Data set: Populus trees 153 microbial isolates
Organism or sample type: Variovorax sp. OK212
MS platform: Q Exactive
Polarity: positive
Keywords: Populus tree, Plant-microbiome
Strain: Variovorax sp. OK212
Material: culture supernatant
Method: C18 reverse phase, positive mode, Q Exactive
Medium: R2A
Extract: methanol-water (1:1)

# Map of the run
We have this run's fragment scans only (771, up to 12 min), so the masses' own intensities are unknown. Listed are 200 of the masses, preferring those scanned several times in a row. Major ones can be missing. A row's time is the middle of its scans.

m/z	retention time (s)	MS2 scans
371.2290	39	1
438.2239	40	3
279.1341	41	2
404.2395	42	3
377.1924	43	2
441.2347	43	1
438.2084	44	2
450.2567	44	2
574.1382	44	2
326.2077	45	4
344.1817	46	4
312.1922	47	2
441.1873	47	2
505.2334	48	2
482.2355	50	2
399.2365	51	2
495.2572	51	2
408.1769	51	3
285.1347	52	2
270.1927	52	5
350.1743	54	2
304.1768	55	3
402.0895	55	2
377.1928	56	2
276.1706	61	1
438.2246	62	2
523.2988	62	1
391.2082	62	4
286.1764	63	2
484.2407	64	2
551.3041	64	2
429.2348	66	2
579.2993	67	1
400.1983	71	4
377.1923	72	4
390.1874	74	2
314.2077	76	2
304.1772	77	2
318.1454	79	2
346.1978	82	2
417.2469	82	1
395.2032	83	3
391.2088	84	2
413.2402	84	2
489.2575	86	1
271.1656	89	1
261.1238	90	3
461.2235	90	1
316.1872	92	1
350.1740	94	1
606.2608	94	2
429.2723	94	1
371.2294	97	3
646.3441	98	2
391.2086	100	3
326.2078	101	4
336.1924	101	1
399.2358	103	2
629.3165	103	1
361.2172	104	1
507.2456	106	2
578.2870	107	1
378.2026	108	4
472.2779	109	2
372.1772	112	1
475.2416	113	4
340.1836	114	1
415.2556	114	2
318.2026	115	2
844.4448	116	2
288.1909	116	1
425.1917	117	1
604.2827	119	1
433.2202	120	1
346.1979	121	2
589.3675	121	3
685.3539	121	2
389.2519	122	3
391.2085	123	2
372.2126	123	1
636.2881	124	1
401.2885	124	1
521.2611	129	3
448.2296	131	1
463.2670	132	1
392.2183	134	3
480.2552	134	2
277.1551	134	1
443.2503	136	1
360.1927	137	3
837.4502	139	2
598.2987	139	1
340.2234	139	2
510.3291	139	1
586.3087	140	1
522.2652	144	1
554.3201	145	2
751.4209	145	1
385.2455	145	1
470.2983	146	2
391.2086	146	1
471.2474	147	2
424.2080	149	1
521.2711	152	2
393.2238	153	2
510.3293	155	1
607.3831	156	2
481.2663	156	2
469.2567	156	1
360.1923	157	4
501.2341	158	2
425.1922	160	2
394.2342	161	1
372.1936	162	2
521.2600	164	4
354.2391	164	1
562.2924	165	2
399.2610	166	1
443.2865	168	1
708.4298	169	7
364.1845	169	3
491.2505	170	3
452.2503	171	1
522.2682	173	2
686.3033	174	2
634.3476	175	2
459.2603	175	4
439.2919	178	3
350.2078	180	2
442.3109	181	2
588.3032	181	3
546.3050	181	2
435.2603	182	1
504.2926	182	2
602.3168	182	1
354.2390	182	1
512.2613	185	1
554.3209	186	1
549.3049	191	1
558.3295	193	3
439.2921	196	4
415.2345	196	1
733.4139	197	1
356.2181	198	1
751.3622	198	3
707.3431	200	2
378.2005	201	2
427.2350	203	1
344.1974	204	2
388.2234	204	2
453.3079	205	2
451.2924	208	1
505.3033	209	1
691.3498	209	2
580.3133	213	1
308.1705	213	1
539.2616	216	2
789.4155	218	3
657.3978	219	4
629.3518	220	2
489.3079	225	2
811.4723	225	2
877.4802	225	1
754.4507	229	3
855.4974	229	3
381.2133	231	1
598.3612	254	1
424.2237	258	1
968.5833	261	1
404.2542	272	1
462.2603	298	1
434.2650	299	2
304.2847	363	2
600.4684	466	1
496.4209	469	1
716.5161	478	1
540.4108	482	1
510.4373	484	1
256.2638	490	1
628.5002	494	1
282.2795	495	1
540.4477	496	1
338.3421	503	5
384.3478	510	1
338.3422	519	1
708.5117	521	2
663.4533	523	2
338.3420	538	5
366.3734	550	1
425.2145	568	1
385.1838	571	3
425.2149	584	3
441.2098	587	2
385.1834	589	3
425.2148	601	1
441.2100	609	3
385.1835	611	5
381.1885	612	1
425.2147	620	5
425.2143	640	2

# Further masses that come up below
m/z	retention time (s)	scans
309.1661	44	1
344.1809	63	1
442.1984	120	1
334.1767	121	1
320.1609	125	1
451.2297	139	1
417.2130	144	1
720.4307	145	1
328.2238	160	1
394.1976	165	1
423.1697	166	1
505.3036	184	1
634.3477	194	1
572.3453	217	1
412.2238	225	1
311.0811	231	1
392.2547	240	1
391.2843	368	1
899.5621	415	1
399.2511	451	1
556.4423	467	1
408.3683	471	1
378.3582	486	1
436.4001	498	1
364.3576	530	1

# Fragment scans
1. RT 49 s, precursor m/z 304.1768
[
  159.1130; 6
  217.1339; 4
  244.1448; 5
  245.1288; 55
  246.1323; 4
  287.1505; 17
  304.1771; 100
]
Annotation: Likely N=C(N)NCCCC1NC(=O)C(Cc2ccccc2)NC1=O or a close isomer (C15H21N5O2, [M+H]+). Confidence 0.73. Class: Carboxylic acids and derivatives.
Peak assignments: 159.1130 C7H15N2O2+; 217.1339 C13H17N2O+ (C2H5N3O lost); 244.1448 C14H18N3O+ (CH4N2O lost); 245.1288 C14H17N2O2+ (CH5N3 lost); 287.1505 C15H19N4O2+ (NH3 lost); 304.1771 precursor

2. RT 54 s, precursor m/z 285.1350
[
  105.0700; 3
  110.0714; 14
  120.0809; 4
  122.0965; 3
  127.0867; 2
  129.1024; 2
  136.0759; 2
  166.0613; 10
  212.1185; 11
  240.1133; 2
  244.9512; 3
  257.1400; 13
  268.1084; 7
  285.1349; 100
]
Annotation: Tentatively CYCLO(-HIS-PHE), O=C1NC(Cc2cnc[nH]2)C(=O)NC1Cc1ccccc1 or a related isomer (C15H16N4O2, [M+H]+). Confidence 0.63.
Peak assignments: 105.0700 C8H9+; 110.0714 C5H8N3+; 122.0965 C8H12N+; 127.0867 C6H11N2O+; 136.0759 C8H10NO+; 166.0613 C7H8N3O2+; 212.1185 C13H14N3+ (C2H3NO2 lost); 240.1133 C14H14N3O+ (CH3NO lost); 257.1400 C14H17N4O+ (CO lost); 268.1084 C15H14N3O2+ (NH3 lost); 285.1349 precursor

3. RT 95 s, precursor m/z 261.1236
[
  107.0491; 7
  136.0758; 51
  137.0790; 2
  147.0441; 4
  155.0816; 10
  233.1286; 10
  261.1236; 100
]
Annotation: [M+H]+ of C14H16N2O3. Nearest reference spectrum cyclo(tyrosyl-prolyl), c1(CC2N=C(O)C3CCCN3C2=O)ccc(O)cc1; the fit is partial, so an isomer is as likely. (Organic acids and derivatives / Carboxylic acids and derivatives).
Peak assignments: 107.0491 C7H7O+; 136.0758 C8H10NO+; 147.0441 C9H7O2+; 155.0816 C7H11N2O2+; 233.1286 C13H17N2O2+ (CO lost); 261.1236 precursor

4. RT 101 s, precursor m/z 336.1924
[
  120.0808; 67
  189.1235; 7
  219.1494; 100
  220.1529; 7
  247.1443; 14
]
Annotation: Tentatively Phe-Val-Ala, CC(NC(=O)C(NC(=O)C(N)Cc1ccccc1)C(C)C)C(=O)O or a related isomer (C17H25N3O4, [M+H]+). Confidence 0.51.
Candidates for C17H25N3O4 [M+H]+, with the chance of each: Phe-Val-Ala, CC(NC(=O)C(NC(=O)C(N)Cc1ccccc1)C(C)C)C(=O)O: 35%; something else: 65%
Peak assignments: 189.1235 C8H17N2O3+; 219.1494 C13H19N2O+; 247.1443 C14H19N2O2+ (C3H7NO2 lost)

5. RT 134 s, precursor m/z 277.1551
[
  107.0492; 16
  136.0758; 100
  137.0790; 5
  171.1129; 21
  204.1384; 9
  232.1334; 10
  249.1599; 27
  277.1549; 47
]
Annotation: Level 3: C15H20N2O3 | [M+H]+ | Cyclo(Tyr-Leu) or isomer | CC(C)CC1NC(=O)C(Cc2ccc(O)cc2)NC1=O.
Peak assignments: 107.0492 C7H7O+; 136.0758 C8H10NO+; 171.1129 C8H15N2O2+; 232.1334 C14H18NO2+ (CH3NO lost); 249.1599 C14H21N2O2+ (CO lost); 277.1549 precursor

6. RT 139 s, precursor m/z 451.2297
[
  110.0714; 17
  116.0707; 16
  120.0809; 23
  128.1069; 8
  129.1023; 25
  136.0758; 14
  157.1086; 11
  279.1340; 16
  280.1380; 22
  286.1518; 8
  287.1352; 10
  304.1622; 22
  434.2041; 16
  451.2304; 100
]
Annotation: Tentatively Phe-Arg-Glu, NC(N)=NCCCC(NC(=O)C(N)Cc1ccccc1)C(=O)NC(CCC(=O)O)C(=O)O or a related isomer (C20H30N6O6, [M+H]+). Confidence 0.51.
Peak assignments: 110.0714 C5H8N3+; 116.0707 C5H10NO2+; 128.1069 C7H14NO+; 136.0758 C8H10NO+; 157.1086 C6H13N4O+; 279.1340 C14H19N2O4+; 286.1518 C11H20N5O4+; 287.1352 C11H19N4O5+; 304.1622 C11H22N5O5+; 434.2041 C20H28N5O6+ (NH3 lost); 451.2304 precursor

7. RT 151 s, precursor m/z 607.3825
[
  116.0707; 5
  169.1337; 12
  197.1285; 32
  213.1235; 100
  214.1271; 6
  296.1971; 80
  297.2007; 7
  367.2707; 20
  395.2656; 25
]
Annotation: Tentatively CC(C)C(NC(=O)C1CCCN1)C(=O)NC(C(=O)NC(C(=O)N1CCCC1C(=O)N1CCCC1C(=O)O)C(C)C)C(C)C or a related isomer (C30H50N6O7, [M+H]+). Confidence 0.65. Class: Polypeptides.
Peak assignments: 116.0707 C5H10NO2+; 169.1337 C9H17N2O+; 197.1285 C10H17N2O2+; 213.1235 C10H17N2O3+; 296.1971 C15H26N3O3+; 395.2656 C20H35N4O4+

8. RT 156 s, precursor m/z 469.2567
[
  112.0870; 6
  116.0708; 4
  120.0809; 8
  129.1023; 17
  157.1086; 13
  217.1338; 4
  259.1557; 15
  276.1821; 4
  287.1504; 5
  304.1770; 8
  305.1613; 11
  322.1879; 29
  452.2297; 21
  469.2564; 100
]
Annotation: Tentatively Arg-Phe-Phe, NC(N)=NCCCC(N)C(=O)NC(Cc1ccccc1)C(=O)NC(Cc1ccccc1)C(=O)O or a related isomer (C24H32N6O4, [M+H]+). Confidence 0.52. Class: Polypeptides.
Candidates for C24H32N6O4 [M+H]+, with the chance of each: Arg-Phe-Phe, NC(N)=NCCCC(N)C(=O)NC(Cc1ccccc1)C(=O)NC(Cc1ccccc1)C(=O)O: 39%; Phe-Arg-Phe, NC(N)=NCCCC(NC(=O)C(N)Cc1ccccc1)C(=O)NC(Cc1ccccc1)C(=O)O: 5%; something else: 56%
Peak assignments: 112.0870 C5H10N3+; 116.0708 C5H10NO2+; 157.1086 C6H13N4O+; 217.1338 C13H17N2O+; 259.1557 C14H19N4O+; 276.1821 C14H22N5O+; 287.1504 C15H19N4O2+; 304.1770 C15H22N5O2+; 305.1613 C15H21N4O3+; 322.1879 C15H24N5O3+; 452.2297 C24H30N5O4+ (NH3 lost); 469.2564 precursor

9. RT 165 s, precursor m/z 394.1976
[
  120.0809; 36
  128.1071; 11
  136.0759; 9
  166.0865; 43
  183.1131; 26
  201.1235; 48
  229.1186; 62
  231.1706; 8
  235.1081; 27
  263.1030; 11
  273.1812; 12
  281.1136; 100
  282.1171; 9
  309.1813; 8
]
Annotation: Tentatively Leu-Asp-Phe, CC(C)CC(N)C(=O)NC(CC(=O)O)C(=O)NC(Cc1ccccc1)C(=O)O or a related isomer (C19H27N3O6, [M+H]+). Confidence 0.51.
Peak assignments: 128.1071 C7H14NO+; 136.0759 C8H10NO+; 166.0865 C9H12NO2+; 183.1131 C9H15N2O2+; 201.1235 C9H17N2O3+; 229.1186 C10H17N2O4+; 231.1706 C11H23N2O3+; 235.1081 C12H15N2O3+; 263.1030 C13H15N2O4+; 273.1812 C13H25N2O4+; 281.1136 C13H17N2O5+; 309.1813 C16H25N2O4+ (C3H3NO2 lost)

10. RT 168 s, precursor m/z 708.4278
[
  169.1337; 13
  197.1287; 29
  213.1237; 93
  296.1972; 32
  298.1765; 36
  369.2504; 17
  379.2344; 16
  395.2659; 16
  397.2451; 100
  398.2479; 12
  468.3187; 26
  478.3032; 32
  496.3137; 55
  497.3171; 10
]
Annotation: Likely CC(C)C(NC(=O)C(NC(=O)C1CCCN1C(=O)C(N)C(C)O)C(C)C)C(=O)NC(C(=O)N1CCCC1C(=O)N1CCCC1C(=O)O)C(C)C or a close isomer (C34H57N7O9, [M+H]+). Confidence 0.80. Class: Polypeptides.
Peak assignments: 169.1337 C9H17N2O+; 197.1287 C10H17N2O2+; 213.1237 C10H17N2O3+; 296.1972 C15H26N3O3+; 298.1765 C14H24N3O4+; 369.2504 C18H33N4O4+; 496.3137 C24H42N5O6+

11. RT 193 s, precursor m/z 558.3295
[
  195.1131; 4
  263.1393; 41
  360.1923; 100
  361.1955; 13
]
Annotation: Likely CC(C)C(N)C(=O)NC(C(=O)N1CCCC1C(=O)N1CCCC1C(=O)NC(Cc1ccccc1)C(=O)O)C(C)C or a close isomer (C29H43N5O6, [M+H]+). Confidence 0.78.
Peak assignments: 195.1131 C10H15N2O2+; 263.1393 C14H19N2O3+; 360.1923 C19H26N3O4+

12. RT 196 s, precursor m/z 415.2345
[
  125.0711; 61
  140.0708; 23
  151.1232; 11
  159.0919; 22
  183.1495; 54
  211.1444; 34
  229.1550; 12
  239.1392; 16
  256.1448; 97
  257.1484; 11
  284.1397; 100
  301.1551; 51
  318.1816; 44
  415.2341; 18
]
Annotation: Tentatively CCC(C)C(NC(=O)C(Cc1c[nH]c2ccccc12)NC(=O)C1CCCN1)C(=O)O or a related isomer (C22H30N4O4, [M+H]+). Confidence 0.51.
Peak assignments: 125.0711 C6H9N2O+; 140.0708 C7H10NO2+; 151.1232 C9H15N2+; 159.0919 C10H11N2+; 183.1495 C10H19N2O+; 211.1444 C11H19N2O2+; 229.1550 C11H21N2O3+; 239.1392 C12H19N2O3+; 256.1448 C15H18N3O+; 284.1397 C16H18N3O2+; 301.1551 C17H21N2O3+; 318.1816 C17H24N3O3+ (C5H7NO lost); 415.2341 precursor

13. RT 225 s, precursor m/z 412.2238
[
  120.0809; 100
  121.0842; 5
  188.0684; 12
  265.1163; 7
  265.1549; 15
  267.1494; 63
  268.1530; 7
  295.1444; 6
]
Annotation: Likely Phe-Phe-Val, CC(C)C(NC(=O)C(Cc1ccccc1)NC(=O)C(N)Cc1ccccc1)C(=O)O or a close isomer (C23H29N3O4, [M+H]+). Confidence 0.73. Class: Carboxylic acids and derivatives.
Peak assignments: 265.1549 C14H21N2O3+; 267.1494 C17H19N2O+; 295.1444 C18H19N2O2+

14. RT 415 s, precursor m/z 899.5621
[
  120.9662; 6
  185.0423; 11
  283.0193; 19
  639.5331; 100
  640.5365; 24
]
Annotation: A weak lead: PI 37:2, C46H85O13P, [M+Na]+. Confidence 0.62.
Peak assignments: 185.0423 C6H10NaO5+; 283.0193 C6H13NaO9P+

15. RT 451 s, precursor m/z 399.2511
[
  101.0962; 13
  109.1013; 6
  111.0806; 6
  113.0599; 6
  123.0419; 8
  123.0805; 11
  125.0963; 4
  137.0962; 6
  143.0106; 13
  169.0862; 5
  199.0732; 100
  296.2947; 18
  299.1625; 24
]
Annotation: Likely Tri(butoxyethyl)phosphate, CCCCOCCOP(=O)(OCCOCCCC)OCCOCCCC (C18H39O7P, [M+H]+). Confidence 0.89. Class: Organic phosphoric acids and derivatives.
Candidates for C18H39O7P [M+H]+, with the chance of each: Tri(butoxyethyl)phosphate, CCCCOCCOP(=O)(OCCOCCCC)OCCOCCCC: 89%; something else: 11%
Peak assignments: 101.0962 C6H13O+ (*CCOCCCC); 109.1013 C8H13+; 111.0806 C7H11O+; 113.0599 C6H9O2+; 123.0805 C8H11O+; 125.0963 C8H13O+; 137.0962 C9H13O+; 143.0106 C2H8O5P+; 169.0862 C9H13O3+; 199.0732 C6H16O5P+; 299.1625 C12H28O6P+ (*OP(=O)(OCCOCCCC)OCCOCCCC)

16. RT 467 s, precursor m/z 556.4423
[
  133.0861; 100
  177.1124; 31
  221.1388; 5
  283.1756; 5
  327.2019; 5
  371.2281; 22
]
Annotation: Tentatively Octaethylene glycol monododecyl ether, CCCCCCCCCCCCOCCOCCOCCOCCOCCOCCOCCOCCO or a related isomer (C28H58O9, [M+NH4]+). Confidence 0.68.
Peak assignments: 133.0861 C6H13O3+; 177.1124 C8H17O4+; 221.1388 C10H21O5+; 283.1756 C12H27O7+; 327.2019 C14H31O8+; 371.2281 C16H35O9+

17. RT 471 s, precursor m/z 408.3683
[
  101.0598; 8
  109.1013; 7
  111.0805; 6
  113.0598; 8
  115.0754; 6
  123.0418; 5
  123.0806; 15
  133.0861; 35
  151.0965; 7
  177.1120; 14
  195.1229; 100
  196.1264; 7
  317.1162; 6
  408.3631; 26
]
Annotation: Tentatively 2-[2-[2-(2-tetradecoxyethoxy)ethoxy]ethoxy]ethanol, CCCCCCCCCCCCCCOCCOCCOCCOCCO or a related isomer (C22H46O5, [M+NH4]+). Confidence 0.68.
Peak assignments: 101.0598 C5H9O2+; 109.1013 C8H13+; 111.0805 C7H11O+; 113.0598 C6H9O2+; 115.0754 C6H11O2+; 123.0806 C8H11O+; 151.0965 C6H15O4+; 195.1229 C8H19O5+

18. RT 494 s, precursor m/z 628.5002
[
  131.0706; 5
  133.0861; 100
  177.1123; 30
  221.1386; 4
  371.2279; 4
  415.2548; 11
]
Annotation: Tentatively CCCCCCCCCCCCCCOCCOCCOCCOCCOCCOCCOCCOCCOCCO or a related isomer (C32H66O10, [M+NH4]+). Confidence 0.52. Class: Organooxygen compounds.
Peak assignments: 131.0706 C6H11O3+; 133.0861 C6H13O3+; 177.1123 C8H17O4+; 221.1386 C10H21O5+; 371.2279 C16H35O9+; 415.2548 C18H39O10+

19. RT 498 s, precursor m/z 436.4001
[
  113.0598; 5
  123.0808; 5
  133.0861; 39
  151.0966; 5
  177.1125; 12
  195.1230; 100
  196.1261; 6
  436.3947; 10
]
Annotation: Tentatively 2-[2-[2-(2-hexadecoxyethoxy)ethoxy]ethoxy]ethanol, CCCCCCCCCCCCCCCCOCCOCCOCCOCCO or a related isomer (C24H50O5, [M+NH4]+). Confidence 0.69. Class: Organooxygen compounds.
Peak assignments: 113.0598 C6H9O2+; 123.0808 C8H11O+; 151.0966 C6H15O4+; 195.1230 C8H19O5+

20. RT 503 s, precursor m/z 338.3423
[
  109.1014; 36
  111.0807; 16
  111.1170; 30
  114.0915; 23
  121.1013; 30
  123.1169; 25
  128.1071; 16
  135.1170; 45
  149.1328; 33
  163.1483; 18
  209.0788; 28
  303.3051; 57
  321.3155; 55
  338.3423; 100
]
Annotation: [M+H]+ of C22H43NO. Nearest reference: FA 22:1 amide; the fit is partial.
Peak assignments: 109.1014 C8H13+; 111.1170 C8H15+; 114.0915 C6H12NO+; 121.1013 C9H13+; 123.1169 C9H15+; 128.1071 C7H14NO+; 135.1170 C10H15+; 149.1328 C11H17+; 163.1483 C12H19+; 303.3051 C22H39+ (H2O + NH3 lost); 321.3155 C22H41O+ (NH3 lost); 338.3423 precursor

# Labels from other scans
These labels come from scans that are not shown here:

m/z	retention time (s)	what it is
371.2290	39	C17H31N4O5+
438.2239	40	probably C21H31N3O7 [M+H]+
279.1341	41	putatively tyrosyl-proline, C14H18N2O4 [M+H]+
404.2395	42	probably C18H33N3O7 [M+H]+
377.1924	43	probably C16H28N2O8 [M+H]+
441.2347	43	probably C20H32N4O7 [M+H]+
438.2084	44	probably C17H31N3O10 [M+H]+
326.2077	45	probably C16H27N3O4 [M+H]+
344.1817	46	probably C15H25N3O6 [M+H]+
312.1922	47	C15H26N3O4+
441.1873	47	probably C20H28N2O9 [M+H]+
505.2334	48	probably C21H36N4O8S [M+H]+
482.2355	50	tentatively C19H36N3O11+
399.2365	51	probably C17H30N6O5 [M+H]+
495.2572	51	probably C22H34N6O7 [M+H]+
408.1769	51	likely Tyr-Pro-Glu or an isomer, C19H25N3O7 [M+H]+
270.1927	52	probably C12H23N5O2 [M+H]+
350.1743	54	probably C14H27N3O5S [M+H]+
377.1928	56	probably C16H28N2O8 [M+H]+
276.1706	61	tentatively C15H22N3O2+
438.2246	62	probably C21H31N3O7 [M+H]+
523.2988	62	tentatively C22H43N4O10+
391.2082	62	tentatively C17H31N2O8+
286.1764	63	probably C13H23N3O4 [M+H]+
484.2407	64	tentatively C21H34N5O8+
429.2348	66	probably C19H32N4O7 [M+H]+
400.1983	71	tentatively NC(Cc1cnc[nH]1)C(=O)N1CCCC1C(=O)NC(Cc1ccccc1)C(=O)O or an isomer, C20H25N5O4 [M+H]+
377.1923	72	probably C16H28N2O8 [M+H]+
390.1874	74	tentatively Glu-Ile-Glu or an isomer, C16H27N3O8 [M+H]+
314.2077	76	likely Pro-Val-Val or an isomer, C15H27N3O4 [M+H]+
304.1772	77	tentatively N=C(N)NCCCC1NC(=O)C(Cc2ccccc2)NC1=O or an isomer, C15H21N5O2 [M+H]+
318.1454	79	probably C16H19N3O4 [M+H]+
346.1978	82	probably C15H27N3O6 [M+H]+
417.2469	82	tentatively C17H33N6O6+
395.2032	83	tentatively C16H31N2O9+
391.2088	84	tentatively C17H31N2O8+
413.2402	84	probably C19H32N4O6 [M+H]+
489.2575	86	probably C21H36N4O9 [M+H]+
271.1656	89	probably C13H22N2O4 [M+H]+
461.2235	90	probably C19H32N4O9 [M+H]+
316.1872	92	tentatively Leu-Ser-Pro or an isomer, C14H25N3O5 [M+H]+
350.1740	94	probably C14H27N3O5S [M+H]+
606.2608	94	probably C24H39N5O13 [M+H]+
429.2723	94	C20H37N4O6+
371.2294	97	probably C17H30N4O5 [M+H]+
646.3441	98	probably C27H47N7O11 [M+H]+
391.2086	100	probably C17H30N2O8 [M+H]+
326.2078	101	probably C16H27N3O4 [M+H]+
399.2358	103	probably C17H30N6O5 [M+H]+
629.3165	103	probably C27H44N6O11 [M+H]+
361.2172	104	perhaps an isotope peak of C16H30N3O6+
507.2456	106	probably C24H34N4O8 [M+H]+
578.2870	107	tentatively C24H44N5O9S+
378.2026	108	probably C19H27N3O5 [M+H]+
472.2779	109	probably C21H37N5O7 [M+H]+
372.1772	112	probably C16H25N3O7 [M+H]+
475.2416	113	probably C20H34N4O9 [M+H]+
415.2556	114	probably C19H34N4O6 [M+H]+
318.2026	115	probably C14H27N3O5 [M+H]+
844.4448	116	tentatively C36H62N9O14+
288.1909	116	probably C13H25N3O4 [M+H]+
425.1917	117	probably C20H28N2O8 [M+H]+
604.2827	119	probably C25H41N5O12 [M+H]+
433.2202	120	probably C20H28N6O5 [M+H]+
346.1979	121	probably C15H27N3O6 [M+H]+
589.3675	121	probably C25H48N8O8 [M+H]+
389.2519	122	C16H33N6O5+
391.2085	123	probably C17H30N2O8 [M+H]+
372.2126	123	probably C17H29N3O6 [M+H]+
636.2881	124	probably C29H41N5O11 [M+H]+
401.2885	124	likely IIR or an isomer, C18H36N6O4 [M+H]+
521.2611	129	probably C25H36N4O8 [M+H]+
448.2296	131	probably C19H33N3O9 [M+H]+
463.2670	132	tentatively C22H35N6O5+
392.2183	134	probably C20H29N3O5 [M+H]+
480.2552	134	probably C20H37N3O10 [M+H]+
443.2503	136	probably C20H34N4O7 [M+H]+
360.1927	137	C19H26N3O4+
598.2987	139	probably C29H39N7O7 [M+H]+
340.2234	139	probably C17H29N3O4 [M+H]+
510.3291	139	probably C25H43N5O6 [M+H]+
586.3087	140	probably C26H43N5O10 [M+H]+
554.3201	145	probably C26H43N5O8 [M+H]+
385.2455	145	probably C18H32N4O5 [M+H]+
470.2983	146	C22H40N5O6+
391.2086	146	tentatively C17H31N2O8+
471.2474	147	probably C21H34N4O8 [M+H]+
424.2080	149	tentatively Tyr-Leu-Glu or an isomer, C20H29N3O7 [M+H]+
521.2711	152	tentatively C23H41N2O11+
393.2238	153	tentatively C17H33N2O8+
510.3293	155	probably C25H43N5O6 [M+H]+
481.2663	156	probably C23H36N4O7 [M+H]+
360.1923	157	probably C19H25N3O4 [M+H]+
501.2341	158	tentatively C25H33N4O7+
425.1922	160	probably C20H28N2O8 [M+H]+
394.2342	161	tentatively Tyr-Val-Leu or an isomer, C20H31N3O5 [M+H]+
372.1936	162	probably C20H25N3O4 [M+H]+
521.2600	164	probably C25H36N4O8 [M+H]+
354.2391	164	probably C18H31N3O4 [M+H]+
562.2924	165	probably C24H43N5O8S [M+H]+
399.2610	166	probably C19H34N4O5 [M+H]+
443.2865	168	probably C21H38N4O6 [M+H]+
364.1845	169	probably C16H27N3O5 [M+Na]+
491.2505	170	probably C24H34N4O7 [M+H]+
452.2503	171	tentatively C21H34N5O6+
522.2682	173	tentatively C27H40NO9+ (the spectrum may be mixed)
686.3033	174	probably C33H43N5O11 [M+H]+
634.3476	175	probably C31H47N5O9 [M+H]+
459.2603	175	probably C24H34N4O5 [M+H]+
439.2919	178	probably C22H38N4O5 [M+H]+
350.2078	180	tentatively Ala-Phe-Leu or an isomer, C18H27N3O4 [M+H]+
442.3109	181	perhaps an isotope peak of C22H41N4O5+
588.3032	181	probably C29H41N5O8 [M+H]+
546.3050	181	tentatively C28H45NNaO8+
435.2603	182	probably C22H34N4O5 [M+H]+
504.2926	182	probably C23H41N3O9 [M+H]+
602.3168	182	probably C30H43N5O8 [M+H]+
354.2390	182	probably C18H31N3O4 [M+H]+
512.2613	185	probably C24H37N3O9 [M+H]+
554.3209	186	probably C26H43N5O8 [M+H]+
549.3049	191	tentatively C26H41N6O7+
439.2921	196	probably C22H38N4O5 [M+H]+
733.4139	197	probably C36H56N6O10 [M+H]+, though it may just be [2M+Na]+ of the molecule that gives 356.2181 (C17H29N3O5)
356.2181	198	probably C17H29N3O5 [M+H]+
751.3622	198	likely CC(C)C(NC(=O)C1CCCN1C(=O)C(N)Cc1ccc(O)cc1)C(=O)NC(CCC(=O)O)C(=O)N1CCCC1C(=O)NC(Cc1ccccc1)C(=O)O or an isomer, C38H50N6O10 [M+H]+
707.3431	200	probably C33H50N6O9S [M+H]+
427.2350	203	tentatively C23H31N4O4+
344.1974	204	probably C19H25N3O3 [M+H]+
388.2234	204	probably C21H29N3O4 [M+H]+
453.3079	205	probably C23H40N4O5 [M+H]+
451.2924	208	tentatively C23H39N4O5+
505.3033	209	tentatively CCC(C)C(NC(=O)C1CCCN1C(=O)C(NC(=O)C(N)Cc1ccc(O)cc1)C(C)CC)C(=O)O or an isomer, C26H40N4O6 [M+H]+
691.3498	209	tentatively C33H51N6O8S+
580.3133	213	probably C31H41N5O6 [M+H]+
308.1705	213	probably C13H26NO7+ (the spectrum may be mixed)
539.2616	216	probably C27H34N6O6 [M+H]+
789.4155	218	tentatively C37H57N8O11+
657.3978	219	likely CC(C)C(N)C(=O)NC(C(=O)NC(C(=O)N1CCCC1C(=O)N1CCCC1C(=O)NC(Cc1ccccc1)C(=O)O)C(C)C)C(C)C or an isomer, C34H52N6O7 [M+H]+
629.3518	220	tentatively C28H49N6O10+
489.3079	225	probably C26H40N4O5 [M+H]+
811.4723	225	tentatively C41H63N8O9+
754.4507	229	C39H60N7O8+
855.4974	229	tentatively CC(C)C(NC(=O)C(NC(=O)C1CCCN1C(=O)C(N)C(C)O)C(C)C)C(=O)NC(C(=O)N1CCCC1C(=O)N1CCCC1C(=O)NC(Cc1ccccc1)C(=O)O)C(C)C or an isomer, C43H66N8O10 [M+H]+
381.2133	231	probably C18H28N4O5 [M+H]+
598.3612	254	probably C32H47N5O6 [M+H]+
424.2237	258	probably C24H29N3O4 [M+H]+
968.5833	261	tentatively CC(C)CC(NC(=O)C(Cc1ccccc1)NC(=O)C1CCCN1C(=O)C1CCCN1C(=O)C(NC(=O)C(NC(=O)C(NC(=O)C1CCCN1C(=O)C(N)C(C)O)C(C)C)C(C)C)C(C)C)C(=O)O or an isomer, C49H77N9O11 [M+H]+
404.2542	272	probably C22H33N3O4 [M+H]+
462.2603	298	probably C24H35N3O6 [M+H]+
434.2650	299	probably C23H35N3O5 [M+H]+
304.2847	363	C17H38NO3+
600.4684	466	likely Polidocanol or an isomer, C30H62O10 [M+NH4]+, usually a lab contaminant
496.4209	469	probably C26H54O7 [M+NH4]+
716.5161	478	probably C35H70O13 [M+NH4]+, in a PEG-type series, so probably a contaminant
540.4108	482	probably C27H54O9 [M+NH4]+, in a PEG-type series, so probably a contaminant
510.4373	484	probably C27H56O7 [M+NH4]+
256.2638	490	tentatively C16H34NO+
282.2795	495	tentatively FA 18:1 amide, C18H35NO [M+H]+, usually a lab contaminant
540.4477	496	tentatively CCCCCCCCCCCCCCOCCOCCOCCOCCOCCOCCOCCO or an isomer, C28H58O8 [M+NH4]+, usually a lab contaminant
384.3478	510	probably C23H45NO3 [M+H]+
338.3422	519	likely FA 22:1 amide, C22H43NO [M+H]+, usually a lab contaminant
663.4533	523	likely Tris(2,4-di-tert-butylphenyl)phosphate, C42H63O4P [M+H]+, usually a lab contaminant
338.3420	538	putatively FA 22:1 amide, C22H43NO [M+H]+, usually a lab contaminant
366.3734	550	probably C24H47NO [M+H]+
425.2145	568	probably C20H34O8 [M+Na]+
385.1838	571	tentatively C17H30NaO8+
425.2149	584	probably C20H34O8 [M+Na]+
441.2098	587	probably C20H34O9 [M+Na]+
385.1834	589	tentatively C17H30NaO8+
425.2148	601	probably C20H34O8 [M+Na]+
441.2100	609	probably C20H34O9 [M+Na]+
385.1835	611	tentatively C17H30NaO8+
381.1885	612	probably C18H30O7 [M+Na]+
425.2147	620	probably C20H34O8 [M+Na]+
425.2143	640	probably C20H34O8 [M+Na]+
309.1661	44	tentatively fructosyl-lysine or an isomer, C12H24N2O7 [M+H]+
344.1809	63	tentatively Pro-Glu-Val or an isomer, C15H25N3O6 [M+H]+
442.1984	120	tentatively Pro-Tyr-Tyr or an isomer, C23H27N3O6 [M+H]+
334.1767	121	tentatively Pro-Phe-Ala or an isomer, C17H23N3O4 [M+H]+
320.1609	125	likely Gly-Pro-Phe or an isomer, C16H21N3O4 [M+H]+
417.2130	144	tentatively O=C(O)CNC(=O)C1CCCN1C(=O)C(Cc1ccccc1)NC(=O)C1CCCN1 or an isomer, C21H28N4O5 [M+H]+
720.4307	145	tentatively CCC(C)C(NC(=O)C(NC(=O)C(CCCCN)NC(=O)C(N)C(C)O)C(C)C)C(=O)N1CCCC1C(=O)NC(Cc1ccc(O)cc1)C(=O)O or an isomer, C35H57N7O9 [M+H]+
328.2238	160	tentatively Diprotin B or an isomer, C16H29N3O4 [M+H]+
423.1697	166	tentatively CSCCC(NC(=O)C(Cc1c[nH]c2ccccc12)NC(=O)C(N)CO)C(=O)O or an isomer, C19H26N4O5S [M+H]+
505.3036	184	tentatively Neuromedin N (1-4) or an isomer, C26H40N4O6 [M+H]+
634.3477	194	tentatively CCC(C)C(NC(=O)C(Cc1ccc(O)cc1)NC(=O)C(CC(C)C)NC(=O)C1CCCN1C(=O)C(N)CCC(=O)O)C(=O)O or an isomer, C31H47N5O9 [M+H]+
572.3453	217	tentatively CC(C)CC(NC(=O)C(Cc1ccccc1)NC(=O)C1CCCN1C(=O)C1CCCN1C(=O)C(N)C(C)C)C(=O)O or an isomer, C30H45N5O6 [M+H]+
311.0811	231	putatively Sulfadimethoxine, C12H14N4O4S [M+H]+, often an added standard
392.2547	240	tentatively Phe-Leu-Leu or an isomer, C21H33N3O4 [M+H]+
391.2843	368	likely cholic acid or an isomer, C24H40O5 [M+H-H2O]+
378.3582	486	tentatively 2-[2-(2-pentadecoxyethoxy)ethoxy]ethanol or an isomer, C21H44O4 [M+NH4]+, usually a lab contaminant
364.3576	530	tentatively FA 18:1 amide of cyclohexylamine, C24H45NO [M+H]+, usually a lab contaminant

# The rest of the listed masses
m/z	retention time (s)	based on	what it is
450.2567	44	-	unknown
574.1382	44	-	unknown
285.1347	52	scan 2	tentatively CYCLO(-HIS-PHE) or an isomer, C15H16N4O2 [M+H]+
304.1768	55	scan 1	likely N=C(N)NCCCC1NC(=O)C(Cc2ccccc2)NC1=O or an isomer, C15H21N5O2 [M+H]+
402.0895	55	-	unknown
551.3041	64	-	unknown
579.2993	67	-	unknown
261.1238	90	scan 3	tentatively cyclo(tyrosyl-prolyl) or an isomer, C14H16N2O3 [M+H]+
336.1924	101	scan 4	tentatively Phe-Val-Ala or an isomer, C17H25N3O4 [M+H]+
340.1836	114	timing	probably [M+Na]+ of the molecule that gives 318.2026 (C14H27N3O5)
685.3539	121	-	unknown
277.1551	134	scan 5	tentatively Cyclo(Tyr-Leu) or an isomer, C15H20N2O3 [M+H]+
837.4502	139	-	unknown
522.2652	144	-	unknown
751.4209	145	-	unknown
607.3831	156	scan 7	tentatively CC(C)C(NC(=O)C1CCCN1)C(=O)NC(C(=O)NC(C(=O)N1CCCC1C(=O)N1CCCC1C(=O)O)C(C)C)C(C)C or an isomer, C30H50N6O7 [M+H]+
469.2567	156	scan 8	tentatively Arg-Phe-Phe or an isomer, C24H32N6O4 [M+H]+
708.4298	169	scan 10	likely CC(C)C(NC(=O)C(NC(=O)C1CCCN1C(=O)C(N)C(C)O)C(C)C)C(=O)NC(C(=O)N1CCCC1C(=O)N1CCCC1C(=O)O)C(C)C or an isomer, C34H57N7O9 [M+H]+
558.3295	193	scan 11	likely CC(C)C(N)C(=O)NC(C(=O)N1CCCC1C(=O)N1CCCC1C(=O)NC(Cc1ccccc1)C(=O)O)C(C)C or an isomer, C29H43N5O6 [M+H]+
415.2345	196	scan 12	tentatively CCC(C)C(NC(=O)C(Cc1c[nH]c2ccccc12)NC(=O)C1CCCN1)C(=O)O or an isomer, C22H30N4O4 [M+H]+
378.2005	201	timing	probably [M+Na]+ of the molecule that gives 356.2181 (C17H29N3O5)
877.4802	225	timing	probably [M+Na]+ of the molecule that gives 855.4974 (C43H66N8O10)
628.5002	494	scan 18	tentatively CCCCCCCCCCCCCCOCCOCCOCCOCCOCCOCCOCCOCCOCCO or an isomer, C32H66O10 [M+NH4]+, usually a lab contaminant
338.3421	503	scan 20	tentatively FA 22:1 amide or an isomer, C22H43NO [M+H]+, usually a lab contaminant
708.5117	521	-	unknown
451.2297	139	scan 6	tentatively Phe-Arg-Glu or an isomer, C20H30N6O6 [M+H]+
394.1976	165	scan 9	tentatively Leu-Asp-Phe or an isomer, C19H27N3O6 [M+H]+
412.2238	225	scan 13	likely Phe-Phe-Val or an isomer, C23H29N3O4 [M+H]+
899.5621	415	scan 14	tentatively PI 37:2, C46H85O13P [M+Na]+
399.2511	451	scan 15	likely Tri(butoxyethyl)phosphate, C18H39O7P [M+H]+, usually a lab contaminant
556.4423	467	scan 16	tentatively Octaethylene glycol monododecyl ether or an isomer, C28H58O9 [M+NH4]+, usually a lab contaminant
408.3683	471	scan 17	tentatively 2-[2-[2-(2-tetradecoxyethoxy)ethoxy]ethoxy]ethanol or an isomer, C22H46O5 [M+NH4]+, usually a lab contaminant
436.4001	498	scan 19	tentatively 2-[2-[2-(2-hexadecoxyethoxy)ethoxy]ethoxy]ethanol or an isomer, C24H50O5 [M+NH4]+, usually a lab contaminant

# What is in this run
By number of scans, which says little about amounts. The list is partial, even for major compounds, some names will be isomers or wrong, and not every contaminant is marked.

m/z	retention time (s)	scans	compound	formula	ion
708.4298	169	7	likely CC(C)C(NC(=O)C(NC(=O)C1CCCN1C(=O)C(N)C(C)O)C(C)C)C(=O)NC(C(=O)N1CCCC1C(=O)N1CCCC1C(=O)O)C(C)C or an isomer	C34H57N7O9	[M+H]+
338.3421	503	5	tentatively FA 22:1 amide or an isomer, usually a lab contaminant	C22H43NO	[M+H]+
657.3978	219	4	likely CC(C)C(N)C(=O)NC(C(=O)NC(C(=O)N1CCCC1C(=O)N1CCCC1C(=O)NC(Cc1ccccc1)C(=O)O)C(C)C)C(C)C or an isomer	C34H52N6O7	[M+H]+
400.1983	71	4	tentatively NC(Cc1cnc[nH]1)C(=O)N1CCCC1C(=O)NC(Cc1ccccc1)C(=O)O or an isomer	C20H25N5O4	[M+H]+
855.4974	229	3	tentatively CC(C)C(NC(=O)C(NC(=O)C1CCCN1C(=O)C(N)C(C)O)C(C)C)C(=O)NC(C(=O)N1CCCC1C(=O)N1CCCC1C(=O)NC(Cc1ccccc1)C(=O)O)C(C)C or an isomer	C43H66N8O10	[M+H]+
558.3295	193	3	likely CC(C)C(N)C(=O)NC(C(=O)N1CCCC1C(=O)N1CCCC1C(=O)NC(Cc1ccccc1)C(=O)O)C(C)C or an isomer	C29H43N5O6	[M+H]+
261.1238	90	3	tentatively cyclo(tyrosyl-prolyl) or an isomer	C14H16N2O3	[M+H]+
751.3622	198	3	likely CC(C)C(NC(=O)C1CCCN1C(=O)C(N)Cc1ccc(O)cc1)C(=O)NC(CCC(=O)O)C(=O)N1CCCC1C(=O)NC(Cc1ccccc1)C(=O)O or an isomer	C38H50N6O10	[M+H]+
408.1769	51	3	likely Tyr-Pro-Glu or an isomer	C19H25N3O7	[M+H]+
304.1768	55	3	likely N=C(N)NCCCC1NC(=O)C(Cc2ccccc2)NC1=O or an isomer	C15H21N5O2	[M+H]+
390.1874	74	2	tentatively Glu-Ile-Glu or an isomer	C16H27N3O8	[M+H]+
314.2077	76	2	likely Pro-Val-Val or an isomer	C15H27N3O4	[M+H]+
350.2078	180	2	tentatively Ala-Phe-Leu or an isomer	C18H27N3O4	[M+H]+
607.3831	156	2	tentatively CC(C)C(NC(=O)C1CCCN1)C(=O)NC(C(=O)NC(C(=O)N1CCCC1C(=O)N1CCCC1C(=O)O)C(C)C)C(C)C or an isomer	C30H50N6O7	[M+H]+
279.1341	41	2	putatively tyrosyl-proline	C14H18N2O4	[M+H]+
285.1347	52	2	tentatively CYCLO(-HIS-PHE) or an isomer	C15H16N4O2	[M+H]+
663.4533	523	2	likely Tris(2,4-di-tert-butylphenyl)phosphate, usually a lab contaminant	C42H63O4P	[M+H]+
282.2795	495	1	tentatively FA 18:1 amide, usually a lab contaminant	C18H35NO	[M+H]+
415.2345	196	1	tentatively CCC(C)C(NC(=O)C(Cc1c[nH]c2ccccc12)NC(=O)C1CCCN1)C(=O)O or an isomer	C22H30N4O4	[M+H]+
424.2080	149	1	tentatively Tyr-Leu-Glu or an isomer	C20H29N3O7	[M+H]+
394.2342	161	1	tentatively Tyr-Val-Leu or an isomer	C20H31N3O5	[M+H]+
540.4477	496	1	tentatively CCCCCCCCCCCCCCOCCOCCOCCOCCOCCOCCOCCO or an isomer, usually a lab contaminant	C28H58O8	[M+NH4]+
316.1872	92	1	tentatively Leu-Ser-Pro or an isomer	C14H25N3O5	[M+H]+
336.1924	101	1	tentatively Phe-Val-Ala or an isomer	C17H25N3O4	[M+H]+
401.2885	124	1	likely IIR or an isomer	C18H36N6O4	[M+H]+
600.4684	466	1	likely Polidocanol or an isomer, usually a lab contaminant	C30H62O10	[M+NH4]+
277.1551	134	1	tentatively Cyclo(Tyr-Leu) or an isomer	C15H20N2O3	[M+H]+
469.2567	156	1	tentatively Arg-Phe-Phe or an isomer	C24H32N6O4	[M+H]+
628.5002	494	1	tentatively CCCCCCCCCCCCCCOCCOCCOCCOCCOCCOCCOCCOCCOCCO or an isomer, usually a lab contaminant	C32H66O10	[M+NH4]+
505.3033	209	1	tentatively CCC(C)C(NC(=O)C1CCCN1C(=O)C(NC(=O)C(N)Cc1ccc(O)cc1)C(C)CC)C(=O)O or an isomer	C26H40N4O6	[M+H]+
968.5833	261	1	tentatively CC(C)CC(NC(=O)C(Cc1ccccc1)NC(=O)C1CCCN1C(=O)C1CCCN1C(=O)C(NC(=O)C(NC(=O)C(NC(=O)C1CCCN1C(=O)C(N)C(C)O)C(C)C)C(C)C)C(C)C)C(=O)O or an isomer	C49H77N9O11	[M+H]+
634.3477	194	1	tentatively CCC(C)C(NC(=O)C(Cc1ccc(O)cc1)NC(=O)C(CC(C)C)NC(=O)C1CCCN1C(=O)C(N)CCC(=O)O)C(=O)O or an isomer	C31H47N5O9	[M+H]+
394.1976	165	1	tentatively Leu-Asp-Phe or an isomer	C19H27N3O6	[M+H]+
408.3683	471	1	tentatively 2-[2-[2-(2-tetradecoxyethoxy)ethoxy]ethoxy]ethanol or an isomer, usually a lab contaminant	C22H46O5	[M+NH4]+
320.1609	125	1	likely Gly-Pro-Phe or an isomer	C16H21N3O4	[M+H]+
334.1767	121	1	tentatively Pro-Phe-Ala or an isomer	C17H23N3O4	[M+H]+
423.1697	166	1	tentatively CSCCC(NC(=O)C(Cc1c[nH]c2ccccc12)NC(=O)C(N)CO)C(=O)O or an isomer	C19H26N4O5S	[M+H]+
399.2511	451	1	likely Tri(butoxyethyl)phosphate, usually a lab contaminant	C18H39O7P	[M+H]+
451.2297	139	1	tentatively Phe-Arg-Glu or an isomer	C20H30N6O6	[M+H]+
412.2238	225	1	likely Phe-Phe-Val or an isomer	C23H29N3O4	[M+H]+
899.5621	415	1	tentatively PI 37:2	C46H85O13P	[M+Na]+
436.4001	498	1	tentatively 2-[2-[2-(2-hexadecoxyethoxy)ethoxy]ethoxy]ethanol or an isomer, usually a lab contaminant	C24H50O5	[M+NH4]+
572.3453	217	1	tentatively CC(C)CC(NC(=O)C(Cc1ccccc1)NC(=O)C1CCCN1C(=O)C1CCCN1C(=O)C(N)C(C)C)C(=O)O or an isomer	C30H45N5O6	[M+H]+
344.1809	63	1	tentatively Pro-Glu-Val or an isomer	C15H25N3O6	[M+H]+
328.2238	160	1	tentatively Diprotin B or an isomer	C16H29N3O4	[M+H]+
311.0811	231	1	putatively Sulfadimethoxine, often an added standard	C12H14N4O4S	[M+H]+
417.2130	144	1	tentatively O=C(O)CNC(=O)C1CCCN1C(=O)C(Cc1ccccc1)NC(=O)C1CCCN1 or an isomer	C21H28N4O5	[M+H]+
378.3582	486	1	tentatively 2-[2-(2-pentadecoxyethoxy)ethoxy]ethanol or an isomer, usually a lab contaminant	C21H44O4	[M+NH4]+
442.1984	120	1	tentatively Pro-Tyr-Tyr or an isomer	C23H27N3O6	[M+H]+
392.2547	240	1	tentatively Phe-Leu-Leu or an isomer	C21H33N3O4	[M+H]+
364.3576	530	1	tentatively FA 18:1 amide of cyclohexylamine, usually a lab contaminant	C24H45NO	[M+H]+
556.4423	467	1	tentatively Octaethylene glycol monododecyl ether or an isomer, usually a lab contaminant	C28H58O9	[M+NH4]+
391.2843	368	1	likely cholic acid or an isomer	C24H40O5	[M+H-H2O]+
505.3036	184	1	tentatively Neuromedin N (1-4) or an isomer	C26H40N4O6	[M+H]+
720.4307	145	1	tentatively CCC(C)C(NC(=O)C(NC(=O)C(CCCCN)NC(=O)C(N)C(C)O)C(C)C)C(=O)N1CCCC1C(=O)NC(Cc1ccc(O)cc1)C(=O)O or an isomer	C35H57N7O9	[M+H]+
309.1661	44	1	tentatively fructosyl-lysine or an isomer	C12H24N2O7	[M+H]+